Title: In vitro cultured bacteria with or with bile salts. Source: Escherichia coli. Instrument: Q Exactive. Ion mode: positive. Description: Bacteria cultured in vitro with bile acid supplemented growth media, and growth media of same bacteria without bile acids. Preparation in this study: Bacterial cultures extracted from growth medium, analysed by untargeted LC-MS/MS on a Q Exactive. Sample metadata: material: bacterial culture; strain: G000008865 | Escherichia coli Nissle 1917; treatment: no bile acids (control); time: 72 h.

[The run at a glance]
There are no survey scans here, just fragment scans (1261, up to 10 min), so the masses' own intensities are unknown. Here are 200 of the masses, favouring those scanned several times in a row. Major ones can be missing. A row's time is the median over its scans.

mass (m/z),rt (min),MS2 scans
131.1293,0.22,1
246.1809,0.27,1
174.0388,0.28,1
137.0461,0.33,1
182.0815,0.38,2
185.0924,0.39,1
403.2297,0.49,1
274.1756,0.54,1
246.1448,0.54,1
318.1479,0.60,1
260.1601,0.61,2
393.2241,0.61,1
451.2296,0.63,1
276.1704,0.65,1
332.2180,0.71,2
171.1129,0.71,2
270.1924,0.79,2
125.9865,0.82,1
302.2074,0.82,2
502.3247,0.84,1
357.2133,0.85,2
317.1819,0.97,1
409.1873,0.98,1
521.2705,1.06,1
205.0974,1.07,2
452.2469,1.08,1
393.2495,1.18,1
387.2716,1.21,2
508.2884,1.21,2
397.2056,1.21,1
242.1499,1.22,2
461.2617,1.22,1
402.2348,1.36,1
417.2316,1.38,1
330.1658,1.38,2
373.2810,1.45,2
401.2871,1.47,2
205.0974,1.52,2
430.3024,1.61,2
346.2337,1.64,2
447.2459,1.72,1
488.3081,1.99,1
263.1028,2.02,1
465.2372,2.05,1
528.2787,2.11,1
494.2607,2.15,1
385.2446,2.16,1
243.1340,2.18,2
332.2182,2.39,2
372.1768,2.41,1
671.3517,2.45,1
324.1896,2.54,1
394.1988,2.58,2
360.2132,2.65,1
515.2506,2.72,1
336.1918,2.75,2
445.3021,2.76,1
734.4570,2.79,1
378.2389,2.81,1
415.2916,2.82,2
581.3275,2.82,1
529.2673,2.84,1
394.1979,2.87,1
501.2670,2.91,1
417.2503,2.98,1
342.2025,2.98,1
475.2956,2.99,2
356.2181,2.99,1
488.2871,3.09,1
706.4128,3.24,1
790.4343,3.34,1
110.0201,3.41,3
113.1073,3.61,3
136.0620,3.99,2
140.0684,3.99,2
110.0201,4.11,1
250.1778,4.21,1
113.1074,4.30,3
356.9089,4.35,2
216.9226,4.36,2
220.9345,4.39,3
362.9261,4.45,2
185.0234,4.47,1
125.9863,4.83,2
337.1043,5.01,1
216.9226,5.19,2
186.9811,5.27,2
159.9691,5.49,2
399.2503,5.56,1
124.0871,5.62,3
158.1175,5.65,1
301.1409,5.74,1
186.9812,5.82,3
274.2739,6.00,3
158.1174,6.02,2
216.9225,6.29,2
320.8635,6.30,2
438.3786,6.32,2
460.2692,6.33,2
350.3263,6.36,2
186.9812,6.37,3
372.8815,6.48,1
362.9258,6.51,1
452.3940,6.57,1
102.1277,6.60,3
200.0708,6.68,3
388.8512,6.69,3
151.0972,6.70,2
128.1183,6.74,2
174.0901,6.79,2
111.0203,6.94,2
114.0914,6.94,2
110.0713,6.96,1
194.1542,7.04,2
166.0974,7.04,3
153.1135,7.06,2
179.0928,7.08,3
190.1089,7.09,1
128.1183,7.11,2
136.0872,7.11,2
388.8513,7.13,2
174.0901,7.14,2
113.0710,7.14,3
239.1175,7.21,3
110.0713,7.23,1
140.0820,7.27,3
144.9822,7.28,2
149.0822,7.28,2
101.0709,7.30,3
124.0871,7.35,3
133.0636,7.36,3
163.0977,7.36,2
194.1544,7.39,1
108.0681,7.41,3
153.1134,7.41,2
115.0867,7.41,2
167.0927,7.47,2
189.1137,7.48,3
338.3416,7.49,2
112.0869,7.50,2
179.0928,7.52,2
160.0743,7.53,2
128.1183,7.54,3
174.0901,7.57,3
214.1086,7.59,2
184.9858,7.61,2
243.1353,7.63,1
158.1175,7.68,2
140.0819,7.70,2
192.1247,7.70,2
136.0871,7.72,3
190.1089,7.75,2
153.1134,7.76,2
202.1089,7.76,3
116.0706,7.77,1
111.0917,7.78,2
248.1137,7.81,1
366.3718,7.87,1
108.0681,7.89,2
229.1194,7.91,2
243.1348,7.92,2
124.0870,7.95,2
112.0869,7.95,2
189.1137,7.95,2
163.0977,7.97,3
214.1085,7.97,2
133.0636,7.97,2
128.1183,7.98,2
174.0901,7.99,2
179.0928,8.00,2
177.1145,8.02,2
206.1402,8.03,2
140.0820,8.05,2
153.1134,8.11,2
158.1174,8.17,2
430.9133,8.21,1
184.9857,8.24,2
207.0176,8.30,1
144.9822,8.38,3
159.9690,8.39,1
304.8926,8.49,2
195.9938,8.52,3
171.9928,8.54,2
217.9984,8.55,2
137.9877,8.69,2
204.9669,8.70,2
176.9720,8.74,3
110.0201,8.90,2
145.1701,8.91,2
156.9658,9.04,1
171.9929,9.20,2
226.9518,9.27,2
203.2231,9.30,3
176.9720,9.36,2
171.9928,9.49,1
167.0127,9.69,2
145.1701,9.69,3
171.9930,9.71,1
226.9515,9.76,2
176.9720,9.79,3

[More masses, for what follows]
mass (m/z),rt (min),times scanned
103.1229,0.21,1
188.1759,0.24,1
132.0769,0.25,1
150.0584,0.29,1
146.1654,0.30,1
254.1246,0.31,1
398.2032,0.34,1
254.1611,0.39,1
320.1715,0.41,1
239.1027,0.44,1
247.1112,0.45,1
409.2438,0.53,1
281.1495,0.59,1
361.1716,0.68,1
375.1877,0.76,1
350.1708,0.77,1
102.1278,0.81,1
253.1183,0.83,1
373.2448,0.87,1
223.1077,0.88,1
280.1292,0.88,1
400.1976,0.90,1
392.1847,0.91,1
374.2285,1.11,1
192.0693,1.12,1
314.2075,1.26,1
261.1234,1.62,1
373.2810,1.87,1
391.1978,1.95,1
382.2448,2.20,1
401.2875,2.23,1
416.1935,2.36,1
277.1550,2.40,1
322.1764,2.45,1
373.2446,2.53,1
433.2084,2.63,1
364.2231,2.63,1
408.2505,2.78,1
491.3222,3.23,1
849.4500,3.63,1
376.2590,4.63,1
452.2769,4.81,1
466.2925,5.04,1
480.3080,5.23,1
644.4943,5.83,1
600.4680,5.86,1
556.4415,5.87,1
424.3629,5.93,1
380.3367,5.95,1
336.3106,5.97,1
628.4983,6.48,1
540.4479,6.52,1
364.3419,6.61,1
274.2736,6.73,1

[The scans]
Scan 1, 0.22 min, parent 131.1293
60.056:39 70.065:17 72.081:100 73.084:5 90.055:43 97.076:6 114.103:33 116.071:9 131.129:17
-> Likely Agmatine, N=C(N)NCCCCN (C5H14N4, [M+H]+). (p = 0.85). Class: Organonitrogen compounds.
Chance of each structure for C5H14N4 [M+H]+: 0.85 Agmatine, N=C(N)NCCCCN; 0.15 none of these
Annotated peaks: m/z 70.065 C4H8N+ (loss of CH7N3); m/z 72.081 C4H10N+ (piece *CCCCN); m/z 114.103 C5H12N3+ (loss of NH3); m/z 131.129 precursor

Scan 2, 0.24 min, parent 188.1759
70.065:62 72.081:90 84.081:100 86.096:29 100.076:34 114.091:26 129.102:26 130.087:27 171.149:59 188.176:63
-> Level 3: C9H21N3O | [M+H]+ | N1-Acetylspermidine or isomer | CC(=O)NCCCNCCCCN.
Annotated peaks: m/z 70.065 C4H8N+; m/z 72.081 C4H10N+; m/z 84.081 C5H10N+; m/z 86.096 C5H12N+; m/z 100.076 C5H10NO+ (loss of C4H12N2); m/z 114.091 C6H12NO+ (loss of C3H10N2); m/z 129.102 C6H13N2O+ (loss of C3H9N); m/z 171.149 C9H19N2O+ (loss of NH3); m/z 188.176 precursor

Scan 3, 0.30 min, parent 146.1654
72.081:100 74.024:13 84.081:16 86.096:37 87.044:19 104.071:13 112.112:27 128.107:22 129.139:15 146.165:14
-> Likely spermidine, NCCCCNCCCN (C7H19N3, [M+H]+). (p = 0.85). Class: Organonitrogen compounds. This scan alone may not settle the call.
Chance of each structure for C7H19N3 [M+H]+: 0.85 spermidine, NCCCCNCCCN; 0.15 none of these
Annotated peaks: m/z 72.081 C4H10N+ (piece *CCCCN); m/z 86.096 C5H12N+ (loss of C2H8N2); m/z 129.139 C7H17N2+ (loss of NH3); m/z 146.165 precursor

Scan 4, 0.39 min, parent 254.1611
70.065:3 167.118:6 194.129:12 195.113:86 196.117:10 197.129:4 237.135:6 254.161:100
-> [M+H]+ of C11H19N5O2; a weak lead is Verpacamide A, NC(N)=NCCCC1NC(=O)C2CCCN2C1=O or something close to it. (p = 0.60). Class: Carboxylic acids and derivatives.
Annotated peaks: m/z 167.118 C9H15N2O+ (loss of C2H5N3O); m/z 194.129 C10H16N3O+ (loss of CH4N2O); m/z 195.113 C10H15N2O2+ (loss of CH5N3); m/z 197.129 C10H17N2O2+ (loss of CH3N3); m/z 237.135 C11H17N4O2+ (loss of NH3); m/z 254.161 precursor

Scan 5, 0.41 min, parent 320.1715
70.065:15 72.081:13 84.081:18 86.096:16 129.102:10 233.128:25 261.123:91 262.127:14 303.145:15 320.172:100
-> [M+H]+ of C15H21N5O3; probably N=C(N)NCCCC1NC(=O)C(Cc2ccc(O)cc2)NC1=O or a near isomer. (p = 0.70).
Annotated peaks: m/z 70.065 C4H8N+; m/z 72.081 C4H10N+; m/z 84.081 C5H10N+; m/z 86.096 C5H12N+; m/z 129.102 C6H13N2O+; m/z 233.128 C13H17N2O2+ (loss of C2H5N3O); m/z 261.123 C14H17N2O3+ (loss of CH5N3); m/z 303.145 C15H19N4O3+ (loss of NH3); m/z 320.172 precursor

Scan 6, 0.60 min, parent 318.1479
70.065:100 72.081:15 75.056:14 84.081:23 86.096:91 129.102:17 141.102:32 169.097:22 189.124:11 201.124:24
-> [M+H]+ of C13H23N3O4S; a weak lead is Pro-Ala-Met, CSCCC(NC(=O)C(C)NC(=O)C1CCCN1)C(=O)O or something close to it. (p = 0.52). Class: Carboxylic acids and derivatives.
Annotated peaks: m/z 70.065 C4H8N+; m/z 72.081 C4H10N+; m/z 75.056 C2H7N2O+; m/z 84.081 C5H10N+; m/z 86.096 C5H12N+; m/z 129.102 C6H13N2O+; m/z 141.102 C7H13N2O+; m/z 169.097 C8H13N2O2+; m/z 189.124 C8H17N2O3+; m/z 201.124 C9H17N2O3+

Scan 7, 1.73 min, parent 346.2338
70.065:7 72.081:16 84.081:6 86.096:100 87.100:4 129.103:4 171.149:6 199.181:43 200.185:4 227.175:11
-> [M+H]+ of C16H31N3O5; a weak lead is Leu-Leu-Thr, CC(C)CC(N)C(=O)NC(CC(C)C)C(=O)NC(C(=O)O)C(C)O or something close to it. (p = 0.51). Class: Polypeptides.
Annotated peaks: m/z 70.065 C4H8N+; m/z 72.081 C4H10N+; m/z 84.081 C5H10N+; m/z 86.096 C5H12N+; m/z 129.103 C6H13N2O+; m/z 171.149 C9H19N2O+; m/z 199.181 C11H23N2O+; m/z 227.175 C12H23N2O2+

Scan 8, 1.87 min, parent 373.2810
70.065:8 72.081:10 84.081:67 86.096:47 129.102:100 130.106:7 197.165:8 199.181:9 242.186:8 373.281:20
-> [M+H]+ of C18H36N4O4; a weak lead is Lys-Ile-Leu, CCC(C)C(NC(=O)C(N)CCCCN)C(=O)NC(CC(C)C)C(=O)O or something close to it. (p = 0.52).
Annotated peaks: m/z 70.065 C4H8N+; m/z 72.081 C4H10N+; m/z 84.081 C5H10N+; m/z 86.096 C5H12N+; m/z 129.102 C6H13N2O+; m/z 197.165 C11H21N2O+; m/z 199.181 C11H23N2O+; m/z 242.186 C12H24N3O2+; m/z 373.281 precursor

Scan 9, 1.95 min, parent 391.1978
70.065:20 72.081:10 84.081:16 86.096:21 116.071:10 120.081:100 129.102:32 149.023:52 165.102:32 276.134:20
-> [M+H]+ of C19H26N4O5; a weak lead is Phe-Gln-Pro, NC(=O)CCC(NC(=O)C(N)Cc1ccccc1)C(=O)N1CCCC1C(=O)O or something close to it. (p = 0.68). Class: Carboxylic acids and derivatives.
Annotated peaks: m/z 70.065 C4H8N+; m/z 72.081 C4H10N+; m/z 84.081 C5H10N+; m/z 86.096 C5H12N+; m/z 116.071 C5H10NO2+; m/z 120.081 C8H10N+; m/z 129.102 C6H13N2O+; m/z 149.023 C8H5O3+; m/z 165.102 C9H13N2O+; m/z 276.134 C14H18N3O3+

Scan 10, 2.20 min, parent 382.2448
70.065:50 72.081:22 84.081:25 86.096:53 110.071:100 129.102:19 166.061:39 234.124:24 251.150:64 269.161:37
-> [M+H]+ of C18H31N5O4; a weak lead is CCC(C)C(NC(=O)C(Cc1cnc[nH]1)NC(=O)C(N)CC(C)C)C(=O)O or something close to it. (p = 0.52).
Annotated peaks: m/z 70.065 C4H8N+; m/z 72.081 C4H10N+; m/z 84.081 C5H10N+; m/z 86.096 C5H12N+; m/z 110.071 C5H8N3+; m/z 129.102 C6H13N2O+; m/z 166.061 C7H8N3O2+; m/z 234.124 C12H16N3O2+; m/z 251.150 C12H19N4O2+; m/z 269.161 C12H21N4O3+

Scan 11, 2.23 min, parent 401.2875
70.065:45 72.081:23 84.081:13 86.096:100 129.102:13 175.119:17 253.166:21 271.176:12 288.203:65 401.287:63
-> [M+H]+ of C18H36N6O4; a weak lead is Ile-Arg-Leu, CCC(C)C(N)C(=O)NC(CCCN=C(N)N)C(=O)NC(CC(C)C)C(=O)O or something close to it. (p = 0.52).
Annotated peaks: m/z 70.065 C4H8N+; m/z 72.081 C4H10N+; m/z 84.081 C5H10N+; m/z 86.096 C5H12N+; m/z 129.102 C6H13N2O+; m/z 175.119 C6H15N4O2+; m/z 253.166 C12H21N4O2+; m/z 271.176 C12H23N4O3+; m/z 288.203 C12H26N5O3+; m/z 401.287 precursor

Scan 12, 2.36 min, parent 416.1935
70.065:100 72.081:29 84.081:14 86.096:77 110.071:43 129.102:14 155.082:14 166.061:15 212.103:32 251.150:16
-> [M+H]+ of C20H25N5O5; a weak lead is NC(=O)CC(NC(=O)C1CCCN1)C(=O)NC(Cc1c[nH]c2ccccc12)C(=O)O or something close to it. (p = 0.68). Class: Carboxylic acids and derivatives.
Annotated peaks: m/z 70.065 C4H8N+; m/z 72.081 C4H10N+; m/z 84.081 C5H10N+; m/z 86.096 C5H12N+; m/z 110.071 C5H8N3+; m/z 129.102 C6H13N2O+; m/z 155.082 C7H11N2O2+; m/z 166.061 C7H8N3O2+; m/z 212.103 C9H14N3O3+; m/z 251.150 C12H19N4O2+

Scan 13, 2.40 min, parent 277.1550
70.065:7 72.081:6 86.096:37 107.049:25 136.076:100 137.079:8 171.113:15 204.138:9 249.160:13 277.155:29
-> Level 3: C15H20N2O3 | [M+H]+ | Cyclo(Tyr-Leu) or isomer | CC(C)CC1NC(=O)C(Cc2ccc(O)cc2)NC1=O.
Annotated peaks: m/z 86.096 C5H12N+; m/z 107.049 C7H7O+; m/z 136.076 C8H10NO+; m/z 171.113 C8H15N2O2+; m/z 204.138 C13H18NO+ (loss of C2H3NO2); m/z 249.160 C14H21N2O2+ (loss of CO); m/z 277.155 precursor

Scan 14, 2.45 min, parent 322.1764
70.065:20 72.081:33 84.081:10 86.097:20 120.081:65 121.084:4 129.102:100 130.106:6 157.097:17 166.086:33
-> [M+H]+ of C16H23N3O4; a weak lead is Val-Gly-Phe, CC(C)C(N)C(=O)NCC(=O)NC(Cc1ccccc1)C(=O)O or something close to it. (p = 0.67).
Annotated peaks: m/z 70.065 C4H8N+; m/z 72.081 C4H10N+; m/z 84.081 C5H10N+; m/z 86.097 C5H12N+; m/z 120.081 C8H10N+; m/z 129.102 C6H13N2O+; m/z 157.097 C7H13N2O2+; m/z 166.086 C9H12NO2+

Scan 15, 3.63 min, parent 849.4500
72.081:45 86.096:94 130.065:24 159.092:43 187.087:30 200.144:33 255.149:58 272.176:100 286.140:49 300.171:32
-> [M+H]+ of C43H60N8O10; a weak lead is CCC(C)C(NC(=O)C(N)Cc1c[nH]c2ccccc12)C(=O)NC(CC(C)C)C(=O)NCC(=O)NC(CC(=O)O)C(=O)NC(C(=O)NC(Cc1ccccc1)C(=O)O)C(C)C or something close to it. (p = 0.52).
Annotated peaks: m/z 72.081 C4H10N+; m/z 86.096 C5H12N+; m/z 130.065 C9H8N+; m/z 159.092 C10H11N2+; m/z 187.087 C11H11N2O+; m/z 200.144 C14H18N+; m/z 255.149 C16H19N2O+; m/z 272.176 C16H22N3O+; m/z 286.140 C12H20N3O5+; m/z 300.171 C17H22N3O2+

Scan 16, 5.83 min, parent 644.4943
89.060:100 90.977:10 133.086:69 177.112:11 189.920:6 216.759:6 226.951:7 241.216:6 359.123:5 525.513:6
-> [M+NH4]+ of C32H66O11; a weak lead is CCCCCCCCCCCCOCCOCCOCCOCCOCCOCCOCCOCCOCCOCCO or something close to it. (p = 0.64). Class: Organooxygen compounds.
Annotated peaks: m/z 89.060 C4H9O2+; m/z 133.086 C6H13O3+; m/z 177.112 C8H17O4+; m/z 241.216 C15H29O2+

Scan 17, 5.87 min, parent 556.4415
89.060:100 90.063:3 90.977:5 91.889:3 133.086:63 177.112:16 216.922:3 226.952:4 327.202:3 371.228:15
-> [M+NH4]+ of C28H58O9; probably Octaethylene glycol monododecyl ether, CCCCCCCCCCCCOCCOCCOCCOCCOCCOCCOCCOCCO or a near isomer. (p = 0.73).
Annotated peaks: m/z 89.060 C4H9O2+; m/z 133.086 C6H13O3+; m/z 177.112 C8H17O4+; m/z 371.228 C16H35O9+

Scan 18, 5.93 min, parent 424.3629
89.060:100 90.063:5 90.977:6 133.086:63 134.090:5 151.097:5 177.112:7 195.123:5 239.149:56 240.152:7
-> [M+NH4]+ of C22H46O6; probably Laureth-5, CCCCCCCCCCCCOCCOCCOCCOCCOCCO or a near isomer. (p = 0.78).
Chance of each structure for C22H46O6 [M+NH4]+: 0.49 Laureth-5, CCCCCCCCCCCCOCCOCCOCCOCCOCCO; 0.17 CCCCCCCCCCC(C)OCCOCCOCCOCCOCCO; 0.09 CCCCCCCCCC(CC)OCCOCCOCCOCCOCCO; 0.04 CCCCCCCC(CCCC)OCCOCCOCCOCCOCCO; 0.21 none of these
Annotated peaks: m/z 151.097 C6H15O4+; m/z 195.123 C8H19O5+; m/z 239.149 C10H23O6+

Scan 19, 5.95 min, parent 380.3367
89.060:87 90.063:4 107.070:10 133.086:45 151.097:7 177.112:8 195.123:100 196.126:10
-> [M+NH4]+ of C20H42O5; a weak lead is 3,6,9,12-Tetraoxatetracosan-1-ol, CCCCCCCCCCCCOCCOCCOCCOCCO or something close to it. (p = 0.69). Class: Organooxygen compounds.
Annotated peaks: m/z 107.070 C4H11O3+; m/z 151.097 C6H15O4+; m/z 195.123 C8H19O5+

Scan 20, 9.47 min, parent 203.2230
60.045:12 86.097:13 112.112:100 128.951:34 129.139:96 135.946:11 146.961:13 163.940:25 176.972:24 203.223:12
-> Likely Spermine, NCCCNCCCCNCCCN (C10H26N4, [M+H]+). Much of the strong signal is not assigned to this ion.

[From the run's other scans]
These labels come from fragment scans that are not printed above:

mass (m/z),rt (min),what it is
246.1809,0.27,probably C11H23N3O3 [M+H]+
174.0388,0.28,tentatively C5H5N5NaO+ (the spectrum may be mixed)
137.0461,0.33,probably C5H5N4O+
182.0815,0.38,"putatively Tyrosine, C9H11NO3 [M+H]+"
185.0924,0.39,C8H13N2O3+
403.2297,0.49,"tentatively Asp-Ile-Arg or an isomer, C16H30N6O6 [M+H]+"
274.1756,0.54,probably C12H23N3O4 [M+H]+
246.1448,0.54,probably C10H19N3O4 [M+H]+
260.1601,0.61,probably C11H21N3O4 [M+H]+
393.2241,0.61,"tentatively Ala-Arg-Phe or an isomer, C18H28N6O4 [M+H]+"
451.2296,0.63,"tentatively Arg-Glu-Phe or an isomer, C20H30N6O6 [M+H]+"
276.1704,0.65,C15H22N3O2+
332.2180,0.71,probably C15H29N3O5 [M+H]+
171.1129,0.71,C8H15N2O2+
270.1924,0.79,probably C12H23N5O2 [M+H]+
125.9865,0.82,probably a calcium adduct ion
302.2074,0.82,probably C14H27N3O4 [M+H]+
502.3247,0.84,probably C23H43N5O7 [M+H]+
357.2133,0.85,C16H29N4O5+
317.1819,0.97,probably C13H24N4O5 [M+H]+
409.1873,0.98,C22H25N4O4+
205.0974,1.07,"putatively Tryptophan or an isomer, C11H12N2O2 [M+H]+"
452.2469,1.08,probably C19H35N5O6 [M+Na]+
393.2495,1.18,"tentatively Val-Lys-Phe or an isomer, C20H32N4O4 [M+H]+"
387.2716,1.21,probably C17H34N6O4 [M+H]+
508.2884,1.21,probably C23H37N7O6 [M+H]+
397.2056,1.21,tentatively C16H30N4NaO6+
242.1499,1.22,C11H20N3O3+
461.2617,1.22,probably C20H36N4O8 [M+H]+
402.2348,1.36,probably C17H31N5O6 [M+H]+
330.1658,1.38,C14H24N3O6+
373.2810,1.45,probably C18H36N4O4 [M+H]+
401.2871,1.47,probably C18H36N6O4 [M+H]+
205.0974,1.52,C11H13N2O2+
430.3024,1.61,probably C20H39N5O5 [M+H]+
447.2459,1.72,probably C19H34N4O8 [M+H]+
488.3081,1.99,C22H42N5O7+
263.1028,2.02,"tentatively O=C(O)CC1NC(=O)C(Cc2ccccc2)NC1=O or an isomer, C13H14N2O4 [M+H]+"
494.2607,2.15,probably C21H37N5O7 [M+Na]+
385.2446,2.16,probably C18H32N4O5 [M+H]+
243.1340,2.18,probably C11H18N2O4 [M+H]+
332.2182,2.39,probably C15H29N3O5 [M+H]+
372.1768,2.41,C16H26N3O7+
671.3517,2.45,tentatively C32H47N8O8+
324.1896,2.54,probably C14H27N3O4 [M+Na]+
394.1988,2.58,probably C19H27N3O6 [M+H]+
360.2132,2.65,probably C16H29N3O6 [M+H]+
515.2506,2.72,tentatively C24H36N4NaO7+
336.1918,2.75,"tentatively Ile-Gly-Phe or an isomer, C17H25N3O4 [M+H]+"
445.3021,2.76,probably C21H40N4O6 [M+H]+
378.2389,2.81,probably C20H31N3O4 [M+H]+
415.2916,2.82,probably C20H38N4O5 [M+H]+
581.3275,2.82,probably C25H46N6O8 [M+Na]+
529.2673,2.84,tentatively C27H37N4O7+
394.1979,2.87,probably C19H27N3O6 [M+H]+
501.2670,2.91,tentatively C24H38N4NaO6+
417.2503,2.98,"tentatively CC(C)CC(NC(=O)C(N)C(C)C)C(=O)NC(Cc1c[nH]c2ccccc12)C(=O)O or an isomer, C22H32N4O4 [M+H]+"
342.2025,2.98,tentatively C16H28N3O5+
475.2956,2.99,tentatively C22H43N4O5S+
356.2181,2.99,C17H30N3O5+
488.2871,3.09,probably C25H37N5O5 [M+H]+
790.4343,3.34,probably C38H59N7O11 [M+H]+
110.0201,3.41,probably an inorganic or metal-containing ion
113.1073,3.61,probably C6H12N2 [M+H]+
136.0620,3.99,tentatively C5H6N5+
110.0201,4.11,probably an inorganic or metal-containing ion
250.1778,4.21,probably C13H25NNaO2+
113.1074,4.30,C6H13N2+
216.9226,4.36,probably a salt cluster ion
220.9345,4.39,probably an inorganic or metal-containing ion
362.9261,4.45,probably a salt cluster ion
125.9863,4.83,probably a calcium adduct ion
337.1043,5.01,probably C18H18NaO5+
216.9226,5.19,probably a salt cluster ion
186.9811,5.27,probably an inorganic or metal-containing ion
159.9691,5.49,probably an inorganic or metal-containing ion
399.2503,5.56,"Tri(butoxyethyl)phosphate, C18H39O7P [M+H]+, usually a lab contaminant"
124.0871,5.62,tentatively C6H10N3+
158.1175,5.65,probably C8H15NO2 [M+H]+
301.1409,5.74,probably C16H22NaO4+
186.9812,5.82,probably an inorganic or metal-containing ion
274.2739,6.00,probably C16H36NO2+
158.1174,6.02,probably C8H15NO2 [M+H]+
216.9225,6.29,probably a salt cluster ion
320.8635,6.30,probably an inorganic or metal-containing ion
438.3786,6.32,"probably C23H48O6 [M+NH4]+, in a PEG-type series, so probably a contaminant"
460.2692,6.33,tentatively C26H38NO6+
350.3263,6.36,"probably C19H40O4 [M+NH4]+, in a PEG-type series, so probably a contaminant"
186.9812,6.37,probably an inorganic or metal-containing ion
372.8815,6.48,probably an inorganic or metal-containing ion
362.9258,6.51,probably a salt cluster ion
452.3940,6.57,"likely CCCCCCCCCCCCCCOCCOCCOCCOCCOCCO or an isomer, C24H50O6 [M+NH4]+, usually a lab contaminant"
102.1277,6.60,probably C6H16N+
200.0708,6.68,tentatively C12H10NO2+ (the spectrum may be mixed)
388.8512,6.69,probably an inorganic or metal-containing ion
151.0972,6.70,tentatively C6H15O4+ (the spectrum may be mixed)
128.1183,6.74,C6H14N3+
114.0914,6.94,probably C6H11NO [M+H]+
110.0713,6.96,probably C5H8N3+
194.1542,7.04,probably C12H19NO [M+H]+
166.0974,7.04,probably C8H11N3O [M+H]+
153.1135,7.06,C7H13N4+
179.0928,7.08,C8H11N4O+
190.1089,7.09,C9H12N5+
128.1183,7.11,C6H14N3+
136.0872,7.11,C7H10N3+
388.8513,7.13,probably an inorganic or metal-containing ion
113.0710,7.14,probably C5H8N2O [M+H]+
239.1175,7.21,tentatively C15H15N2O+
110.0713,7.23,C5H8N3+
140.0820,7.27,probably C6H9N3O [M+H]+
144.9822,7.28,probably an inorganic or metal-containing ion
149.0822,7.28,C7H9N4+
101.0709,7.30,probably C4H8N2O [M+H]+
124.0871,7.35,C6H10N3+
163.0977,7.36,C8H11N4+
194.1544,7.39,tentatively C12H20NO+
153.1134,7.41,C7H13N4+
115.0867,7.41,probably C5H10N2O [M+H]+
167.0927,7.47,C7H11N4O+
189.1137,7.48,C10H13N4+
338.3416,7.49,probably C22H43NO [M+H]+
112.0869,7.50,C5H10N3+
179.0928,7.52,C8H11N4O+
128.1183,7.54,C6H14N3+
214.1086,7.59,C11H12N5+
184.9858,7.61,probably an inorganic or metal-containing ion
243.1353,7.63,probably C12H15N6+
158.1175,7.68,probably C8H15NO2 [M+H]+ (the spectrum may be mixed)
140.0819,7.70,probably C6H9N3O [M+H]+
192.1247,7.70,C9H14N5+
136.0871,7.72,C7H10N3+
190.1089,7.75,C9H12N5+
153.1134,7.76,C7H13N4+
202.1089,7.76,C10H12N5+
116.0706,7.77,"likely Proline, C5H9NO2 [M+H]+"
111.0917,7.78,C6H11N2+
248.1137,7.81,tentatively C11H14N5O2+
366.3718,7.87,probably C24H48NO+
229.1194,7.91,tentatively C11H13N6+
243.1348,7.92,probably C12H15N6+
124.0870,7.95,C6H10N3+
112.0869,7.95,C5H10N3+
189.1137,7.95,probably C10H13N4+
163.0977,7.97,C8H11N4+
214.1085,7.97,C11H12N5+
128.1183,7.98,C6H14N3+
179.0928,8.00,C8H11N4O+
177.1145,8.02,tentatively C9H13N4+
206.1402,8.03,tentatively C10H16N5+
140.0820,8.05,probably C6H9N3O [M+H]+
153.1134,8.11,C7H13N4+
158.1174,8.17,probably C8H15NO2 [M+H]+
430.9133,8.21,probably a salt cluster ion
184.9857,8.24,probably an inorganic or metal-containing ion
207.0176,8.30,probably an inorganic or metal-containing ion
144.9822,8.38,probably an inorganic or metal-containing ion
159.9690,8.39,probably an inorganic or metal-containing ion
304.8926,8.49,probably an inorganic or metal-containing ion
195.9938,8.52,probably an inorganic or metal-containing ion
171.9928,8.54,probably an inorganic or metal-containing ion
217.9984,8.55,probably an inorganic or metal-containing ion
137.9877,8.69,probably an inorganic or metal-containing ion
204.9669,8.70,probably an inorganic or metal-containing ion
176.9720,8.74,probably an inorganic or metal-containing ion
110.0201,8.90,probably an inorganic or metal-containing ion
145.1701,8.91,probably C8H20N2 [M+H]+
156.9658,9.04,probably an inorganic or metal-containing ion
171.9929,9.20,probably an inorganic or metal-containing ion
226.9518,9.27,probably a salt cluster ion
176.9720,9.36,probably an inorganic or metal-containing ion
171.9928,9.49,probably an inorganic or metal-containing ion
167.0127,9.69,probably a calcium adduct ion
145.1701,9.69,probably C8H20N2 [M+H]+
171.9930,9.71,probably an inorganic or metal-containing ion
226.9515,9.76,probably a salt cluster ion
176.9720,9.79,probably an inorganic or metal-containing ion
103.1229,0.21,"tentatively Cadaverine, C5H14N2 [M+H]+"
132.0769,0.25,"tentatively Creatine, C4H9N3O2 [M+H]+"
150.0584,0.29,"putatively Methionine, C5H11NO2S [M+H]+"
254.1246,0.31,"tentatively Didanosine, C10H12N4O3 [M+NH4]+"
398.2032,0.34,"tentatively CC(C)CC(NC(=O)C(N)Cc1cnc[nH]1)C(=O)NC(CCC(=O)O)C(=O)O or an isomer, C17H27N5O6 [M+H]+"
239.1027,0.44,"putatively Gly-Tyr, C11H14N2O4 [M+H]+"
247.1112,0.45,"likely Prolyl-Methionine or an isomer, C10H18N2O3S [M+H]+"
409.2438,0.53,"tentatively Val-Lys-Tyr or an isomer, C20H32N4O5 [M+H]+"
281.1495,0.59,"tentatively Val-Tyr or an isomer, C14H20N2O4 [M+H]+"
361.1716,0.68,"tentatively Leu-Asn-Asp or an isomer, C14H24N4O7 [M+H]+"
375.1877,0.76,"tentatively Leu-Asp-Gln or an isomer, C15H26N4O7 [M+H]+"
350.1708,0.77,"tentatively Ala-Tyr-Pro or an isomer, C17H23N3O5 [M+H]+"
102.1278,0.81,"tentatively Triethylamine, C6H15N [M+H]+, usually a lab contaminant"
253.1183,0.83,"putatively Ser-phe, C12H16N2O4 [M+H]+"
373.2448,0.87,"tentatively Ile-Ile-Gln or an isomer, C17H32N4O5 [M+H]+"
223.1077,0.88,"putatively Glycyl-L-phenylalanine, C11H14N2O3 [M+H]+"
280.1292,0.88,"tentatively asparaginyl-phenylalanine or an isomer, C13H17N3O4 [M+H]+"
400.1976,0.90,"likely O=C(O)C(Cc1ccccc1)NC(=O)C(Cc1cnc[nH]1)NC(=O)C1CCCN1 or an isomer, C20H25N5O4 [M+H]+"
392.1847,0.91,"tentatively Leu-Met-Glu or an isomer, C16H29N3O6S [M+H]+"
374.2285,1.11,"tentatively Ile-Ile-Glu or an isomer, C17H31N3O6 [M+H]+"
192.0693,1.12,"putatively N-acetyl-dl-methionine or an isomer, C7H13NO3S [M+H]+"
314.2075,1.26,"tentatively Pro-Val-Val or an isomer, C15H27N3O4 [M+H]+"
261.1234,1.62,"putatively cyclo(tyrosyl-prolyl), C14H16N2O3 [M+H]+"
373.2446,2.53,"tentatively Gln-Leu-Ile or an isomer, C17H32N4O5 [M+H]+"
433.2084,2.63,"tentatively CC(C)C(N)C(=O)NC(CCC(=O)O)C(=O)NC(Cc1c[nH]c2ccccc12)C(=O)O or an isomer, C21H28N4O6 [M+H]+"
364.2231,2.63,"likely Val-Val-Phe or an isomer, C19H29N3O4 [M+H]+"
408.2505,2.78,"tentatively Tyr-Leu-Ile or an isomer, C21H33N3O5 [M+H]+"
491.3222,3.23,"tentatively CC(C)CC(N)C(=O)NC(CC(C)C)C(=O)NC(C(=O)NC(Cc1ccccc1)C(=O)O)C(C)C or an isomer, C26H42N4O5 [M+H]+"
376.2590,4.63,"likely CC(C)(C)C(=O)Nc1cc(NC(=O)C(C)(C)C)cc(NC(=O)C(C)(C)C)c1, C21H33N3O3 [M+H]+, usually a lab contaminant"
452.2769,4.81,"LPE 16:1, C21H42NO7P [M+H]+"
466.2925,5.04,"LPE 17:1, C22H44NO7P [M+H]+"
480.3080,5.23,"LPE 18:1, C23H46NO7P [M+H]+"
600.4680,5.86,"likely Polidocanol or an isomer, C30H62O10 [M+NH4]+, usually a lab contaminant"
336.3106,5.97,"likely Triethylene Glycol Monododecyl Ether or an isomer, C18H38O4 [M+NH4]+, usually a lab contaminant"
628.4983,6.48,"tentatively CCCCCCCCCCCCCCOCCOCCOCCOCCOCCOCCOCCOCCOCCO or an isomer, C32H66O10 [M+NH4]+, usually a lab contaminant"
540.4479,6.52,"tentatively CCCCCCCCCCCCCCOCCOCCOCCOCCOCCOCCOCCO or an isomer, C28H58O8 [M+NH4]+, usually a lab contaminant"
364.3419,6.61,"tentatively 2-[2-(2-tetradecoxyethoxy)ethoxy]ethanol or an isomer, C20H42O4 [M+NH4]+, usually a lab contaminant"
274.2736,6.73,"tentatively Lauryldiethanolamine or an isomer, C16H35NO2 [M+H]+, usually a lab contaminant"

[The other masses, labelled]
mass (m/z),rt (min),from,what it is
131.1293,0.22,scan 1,"likely Agmatine, C5H14N4 [M+H]+"
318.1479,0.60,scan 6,"tentatively Pro-Ala-Met or an isomer, C13H23N3O4S [M+H]+"
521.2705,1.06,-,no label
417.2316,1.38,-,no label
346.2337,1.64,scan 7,"tentatively Leu-Leu-Thr or an isomer, C16H31N3O5 [M+H]+"
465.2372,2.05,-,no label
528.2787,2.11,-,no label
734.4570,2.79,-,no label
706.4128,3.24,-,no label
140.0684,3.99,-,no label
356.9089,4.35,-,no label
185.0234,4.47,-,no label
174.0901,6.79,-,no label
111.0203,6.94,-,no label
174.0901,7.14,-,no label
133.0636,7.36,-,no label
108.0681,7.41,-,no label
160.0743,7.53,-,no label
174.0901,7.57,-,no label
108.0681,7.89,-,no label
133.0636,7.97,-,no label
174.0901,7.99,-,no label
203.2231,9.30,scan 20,"likely Spermine, C10H26N4 [M+H]+ (the spectrum may be mixed)"
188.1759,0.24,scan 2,"tentatively N1-Acetylspermidine or an isomer, C9H21N3O [M+H]+"
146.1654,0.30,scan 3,"likely spermidine, C7H19N3 [M+H]+"
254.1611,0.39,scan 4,"tentatively Verpacamide A or an isomer, C11H19N5O2 [M+H]+"
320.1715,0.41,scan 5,"likely N=C(N)NCCCC1NC(=O)C(Cc2ccc(O)cc2)NC1=O or an isomer, C15H21N5O3 [M+H]+"
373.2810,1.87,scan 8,"tentatively Lys-Ile-Leu or an isomer, C18H36N4O4 [M+H]+"
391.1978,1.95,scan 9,"tentatively Phe-Gln-Pro or an isomer, C19H26N4O5 [M+H]+"
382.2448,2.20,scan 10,"tentatively CCC(C)C(NC(=O)C(Cc1cnc[nH]1)NC(=O)C(N)CC(C)C)C(=O)O or an isomer, C18H31N5O4 [M+H]+"
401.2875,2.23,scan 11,"tentatively Ile-Arg-Leu or an isomer, C18H36N6O4 [M+H]+"
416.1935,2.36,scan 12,"tentatively NC(=O)CC(NC(=O)C1CCCN1)C(=O)NC(Cc1c[nH]c2ccccc12)C(=O)O or an isomer, C20H25N5O5 [M+H]+"
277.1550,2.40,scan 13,"tentatively Cyclo(Tyr-Leu) or an isomer, C15H20N2O3 [M+H]+"
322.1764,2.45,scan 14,"tentatively Val-Gly-Phe or an isomer, C16H23N3O4 [M+H]+"
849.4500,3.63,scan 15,"tentatively CCC(C)C(NC(=O)C(N)Cc1c[nH]c2ccccc12)C(=O)NC(CC(C)C)C(=O)NCC(=O)NC(CC(=O)O)C(=O)NC(C(=O)NC(Cc1ccccc1)C(=O)O)C(C)C or an isomer, C43H60N8O10 [M+H]+"
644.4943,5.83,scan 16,"tentatively CCCCCCCCCCCCOCCOCCOCCOCCOCCOCCOCCOCCOCCOCCO or an isomer, C32H66O11 [M+NH4]+, usually a lab contaminant"
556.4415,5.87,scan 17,"likely Octaethylene glycol monododecyl ether or an isomer, C28H58O9 [M+NH4]+, usually a lab contaminant"
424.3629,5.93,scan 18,"likely Laureth-5 or an isomer, C22H46O6 [M+NH4]+, usually a lab contaminant"
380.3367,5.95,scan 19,"tentatively 3,6,9,12-Tetraoxatetracosan-1-ol or an isomer, C20H42O5 [M+NH4]+, usually a lab contaminant"

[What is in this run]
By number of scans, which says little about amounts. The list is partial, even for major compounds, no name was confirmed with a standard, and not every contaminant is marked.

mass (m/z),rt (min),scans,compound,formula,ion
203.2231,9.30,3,likely Spermine (the spectrum may be mixed),C10H26N4,[M+H]+
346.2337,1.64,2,tentatively Leu-Leu-Thr or an isomer,C16H31N3O5,[M+H]+
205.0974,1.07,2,putatively Tryptophan or an isomer,C11H12N2O2,[M+H]+
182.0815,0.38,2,putatively Tyrosine,C9H11NO3,[M+H]+
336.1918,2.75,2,tentatively Ile-Gly-Phe or an isomer,C17H25N3O4,[M+H]+
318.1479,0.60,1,tentatively Pro-Ala-Met or an isomer,C13H23N3O4S,[M+H]+
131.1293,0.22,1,likely Agmatine,C5H14N4,[M+H]+
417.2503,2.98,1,tentatively CC(C)CC(NC(=O)C(N)C(C)C)C(=O)NC(Cc1c[nH]c2ccccc12)C(=O)O or an isomer,C22H32N4O4,[M+H]+
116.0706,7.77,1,likely Proline,C5H9NO2,[M+H]+
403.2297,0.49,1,tentatively Asp-Ile-Arg or an isomer,C16H30N6O6,[M+H]+
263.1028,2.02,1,tentatively O=C(O)CC1NC(=O)C(Cc2ccccc2)NC1=O or an isomer,C13H14N2O4,[M+H]+
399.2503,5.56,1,"Tri(butoxyethyl)phosphate, usually a lab contaminant",C18H39O7P,[M+H]+
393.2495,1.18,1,tentatively Val-Lys-Phe or an isomer,C20H32N4O4,[M+H]+
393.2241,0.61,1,tentatively Ala-Arg-Phe or an isomer,C18H28N6O4,[M+H]+
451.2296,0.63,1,tentatively Arg-Glu-Phe or an isomer,C20H30N6O6,[M+H]+
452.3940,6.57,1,"likely CCCCCCCCCCCCCCOCCOCCOCCOCCOCCO or an isomer, usually a lab contaminant",C24H50O6,[M+NH4]+
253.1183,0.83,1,putatively Ser-phe,C12H16N2O4,[M+H]+
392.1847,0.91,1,tentatively Leu-Met-Glu or an isomer,C16H29N3O6S,[M+H]+
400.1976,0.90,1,likely O=C(O)C(Cc1ccccc1)NC(=O)C(Cc1cnc[nH]1)NC(=O)C1CCCN1 or an isomer,C20H25N5O4,[M+H]+
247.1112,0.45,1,likely Prolyl-Methionine or an isomer,C10H18N2O3S,[M+H]+
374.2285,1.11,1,tentatively Ile-Ile-Glu or an isomer,C17H31N3O6,[M+H]+
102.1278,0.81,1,"tentatively Triethylamine, usually a lab contaminant",C6H15N,[M+H]+
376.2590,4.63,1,"likely CC(C)(C)C(=O)Nc1cc(NC(=O)C(C)(C)C)cc(NC(=O)C(C)(C)C)c1, usually a lab contaminant",C21H33N3O3,[M+H]+
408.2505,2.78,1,tentatively Tyr-Leu-Ile or an isomer,C21H33N3O5,[M+H]+
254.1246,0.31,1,tentatively Didanosine,C10H12N4O3,[M+NH4]+
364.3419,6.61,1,"tentatively 2-[2-(2-tetradecoxyethoxy)ethoxy]ethanol or an isomer, usually a lab contaminant",C20H42O4,[M+NH4]+
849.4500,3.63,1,tentatively CCC(C)C(NC(=O)C(N)Cc1c[nH]c2ccccc12)C(=O)NC(CC(C)C)C(=O)NCC(=O)NC(CC(=O)O)C(=O)NC(C(=O)NC(Cc1ccccc1)C(=O)O)C(C)C or an isomer,C43H60N8O10,[M+H]+
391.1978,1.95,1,tentatively Phe-Gln-Pro or an isomer,C19H26N4O5,[M+H]+
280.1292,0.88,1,tentatively asparaginyl-phenylalanine or an isomer,C13H17N3O4,[M+H]+
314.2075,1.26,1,tentatively Pro-Val-Val or an isomer,C15H27N3O4,[M+H]+
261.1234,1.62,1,putatively cyclo(tyrosyl-prolyl),C14H16N2O3,[M+H]+
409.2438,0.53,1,tentatively Val-Lys-Tyr or an isomer,C20H32N4O5,[M+H]+
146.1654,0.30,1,likely spermidine,C7H19N3,[M+H]+
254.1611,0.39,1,tentatively Verpacamide A or an isomer,C11H19N5O2,[M+H]+
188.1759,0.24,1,tentatively N1-Acetylspermidine or an isomer,C9H21N3O,[M+H]+
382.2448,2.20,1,tentatively CCC(C)C(NC(=O)C(Cc1cnc[nH]1)NC(=O)C(N)CC(C)C)C(=O)O or an isomer,C18H31N5O4,[M+H]+
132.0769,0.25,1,tentatively Creatine,C4H9N3O2,[M+H]+
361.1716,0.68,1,tentatively Leu-Asn-Asp or an isomer,C14H24N4O7,[M+H]+
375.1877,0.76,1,tentatively Leu-Asp-Gln or an isomer,C15H26N4O7,[M+H]+
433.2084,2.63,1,tentatively CC(C)C(N)C(=O)NC(CCC(=O)O)C(=O)NC(Cc1c[nH]c2ccccc12)C(=O)O or an isomer,C21H28N4O6,[M+H]+
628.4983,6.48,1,"tentatively CCCCCCCCCCCCCCOCCOCCOCCOCCOCCOCCOCCOCCOCCO or an isomer, usually a lab contaminant",C32H66O10,[M+NH4]+
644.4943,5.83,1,"tentatively CCCCCCCCCCCCOCCOCCOCCOCCOCCOCCOCCOCCOCCOCCO or an isomer, usually a lab contaminant",C32H66O11,[M+NH4]+
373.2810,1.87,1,tentatively Lys-Ile-Leu or an isomer,C18H36N4O4,[M+H]+
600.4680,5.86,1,"likely Polidocanol or an isomer, usually a lab contaminant",C30H62O10,[M+NH4]+
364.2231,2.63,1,likely Val-Val-Phe or an isomer,C19H29N3O4,[M+H]+
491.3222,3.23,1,tentatively CC(C)CC(N)C(=O)NC(CC(C)C)C(=O)NC(C(=O)NC(Cc1ccccc1)C(=O)O)C(C)C or an isomer,C26H42N4O5,[M+H]+
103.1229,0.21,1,tentatively Cadaverine,C5H14N2,[M+H]+
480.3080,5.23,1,LPE 18:1,C23H46NO7P,[M+H]+
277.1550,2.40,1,tentatively Cyclo(Tyr-Leu) or an isomer,C15H20N2O3,[M+H]+
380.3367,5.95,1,"tentatively 3,6,9,12-Tetraoxatetracosan-1-ol or an isomer, usually a lab contaminant",C20H42O5,[M+NH4]+
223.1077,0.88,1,putatively Glycyl-L-phenylalanine,C11H14N2O3,[M+H]+
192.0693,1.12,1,putatively N-acetyl-dl-methionine or an isomer,C7H13NO3S,[M+H]+
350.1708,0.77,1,tentatively Ala-Tyr-Pro or an isomer,C17H23N3O5,[M+H]+
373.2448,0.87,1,tentatively Ile-Ile-Gln or an isomer,C17H32N4O5,[M+H]+
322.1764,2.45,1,tentatively Val-Gly-Phe or an isomer,C16H23N3O4,[M+H]+
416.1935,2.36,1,tentatively NC(=O)CC(NC(=O)C1CCCN1)C(=O)NC(Cc1c[nH]c2ccccc12)C(=O)O or an isomer,C20H25N5O5,[M+H]+
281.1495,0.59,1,tentatively Val-Tyr or an isomer,C14H20N2O4,[M+H]+
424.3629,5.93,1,"likely Laureth-5 or an isomer, usually a lab contaminant",C22H46O6,[M+NH4]+
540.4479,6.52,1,"tentatively CCCCCCCCCCCCCCOCCOCCOCCOCCOCCOCCOCCO or an isomer, usually a lab contaminant",C28H58O8,[M+NH4]+
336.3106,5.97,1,"likely Triethylene Glycol Monododecyl Ether or an isomer, usually a lab contaminant",C18H38O4,[M+NH4]+
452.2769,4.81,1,LPE 16:1,C21H42NO7P,[M+H]+
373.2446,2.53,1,tentatively Gln-Leu-Ile or an isomer,C17H32N4O5,[M+H]+
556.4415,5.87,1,"likely Octaethylene glycol monododecyl ether or an isomer, usually a lab contaminant",C28H58O9,[M+NH4]+
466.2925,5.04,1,LPE 17:1,C22H44NO7P,[M+H]+
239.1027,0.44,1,putatively Gly-Tyr,C11H14N2O4,[M+H]+
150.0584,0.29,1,putatively Methionine,C5H11NO2S,[M+H]+
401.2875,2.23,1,tentatively Ile-Arg-Leu or an isomer,C18H36N6O4,[M+H]+
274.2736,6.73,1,"tentatively Lauryldiethanolamine or an isomer, usually a lab contaminant",C16H35NO2,[M+H]+
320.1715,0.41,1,likely N=C(N)NCCCC1NC(=O)C(Cc2ccc(O)cc2)NC1=O or an isomer,C15H21N5O3,[M+H]+
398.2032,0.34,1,tentatively CC(C)CC(NC(=O)C(N)Cc1cnc[nH]1)C(=O)NC(CCC(=O)O)C(=O)O or an isomer,C17H27N5O6,[M+H]+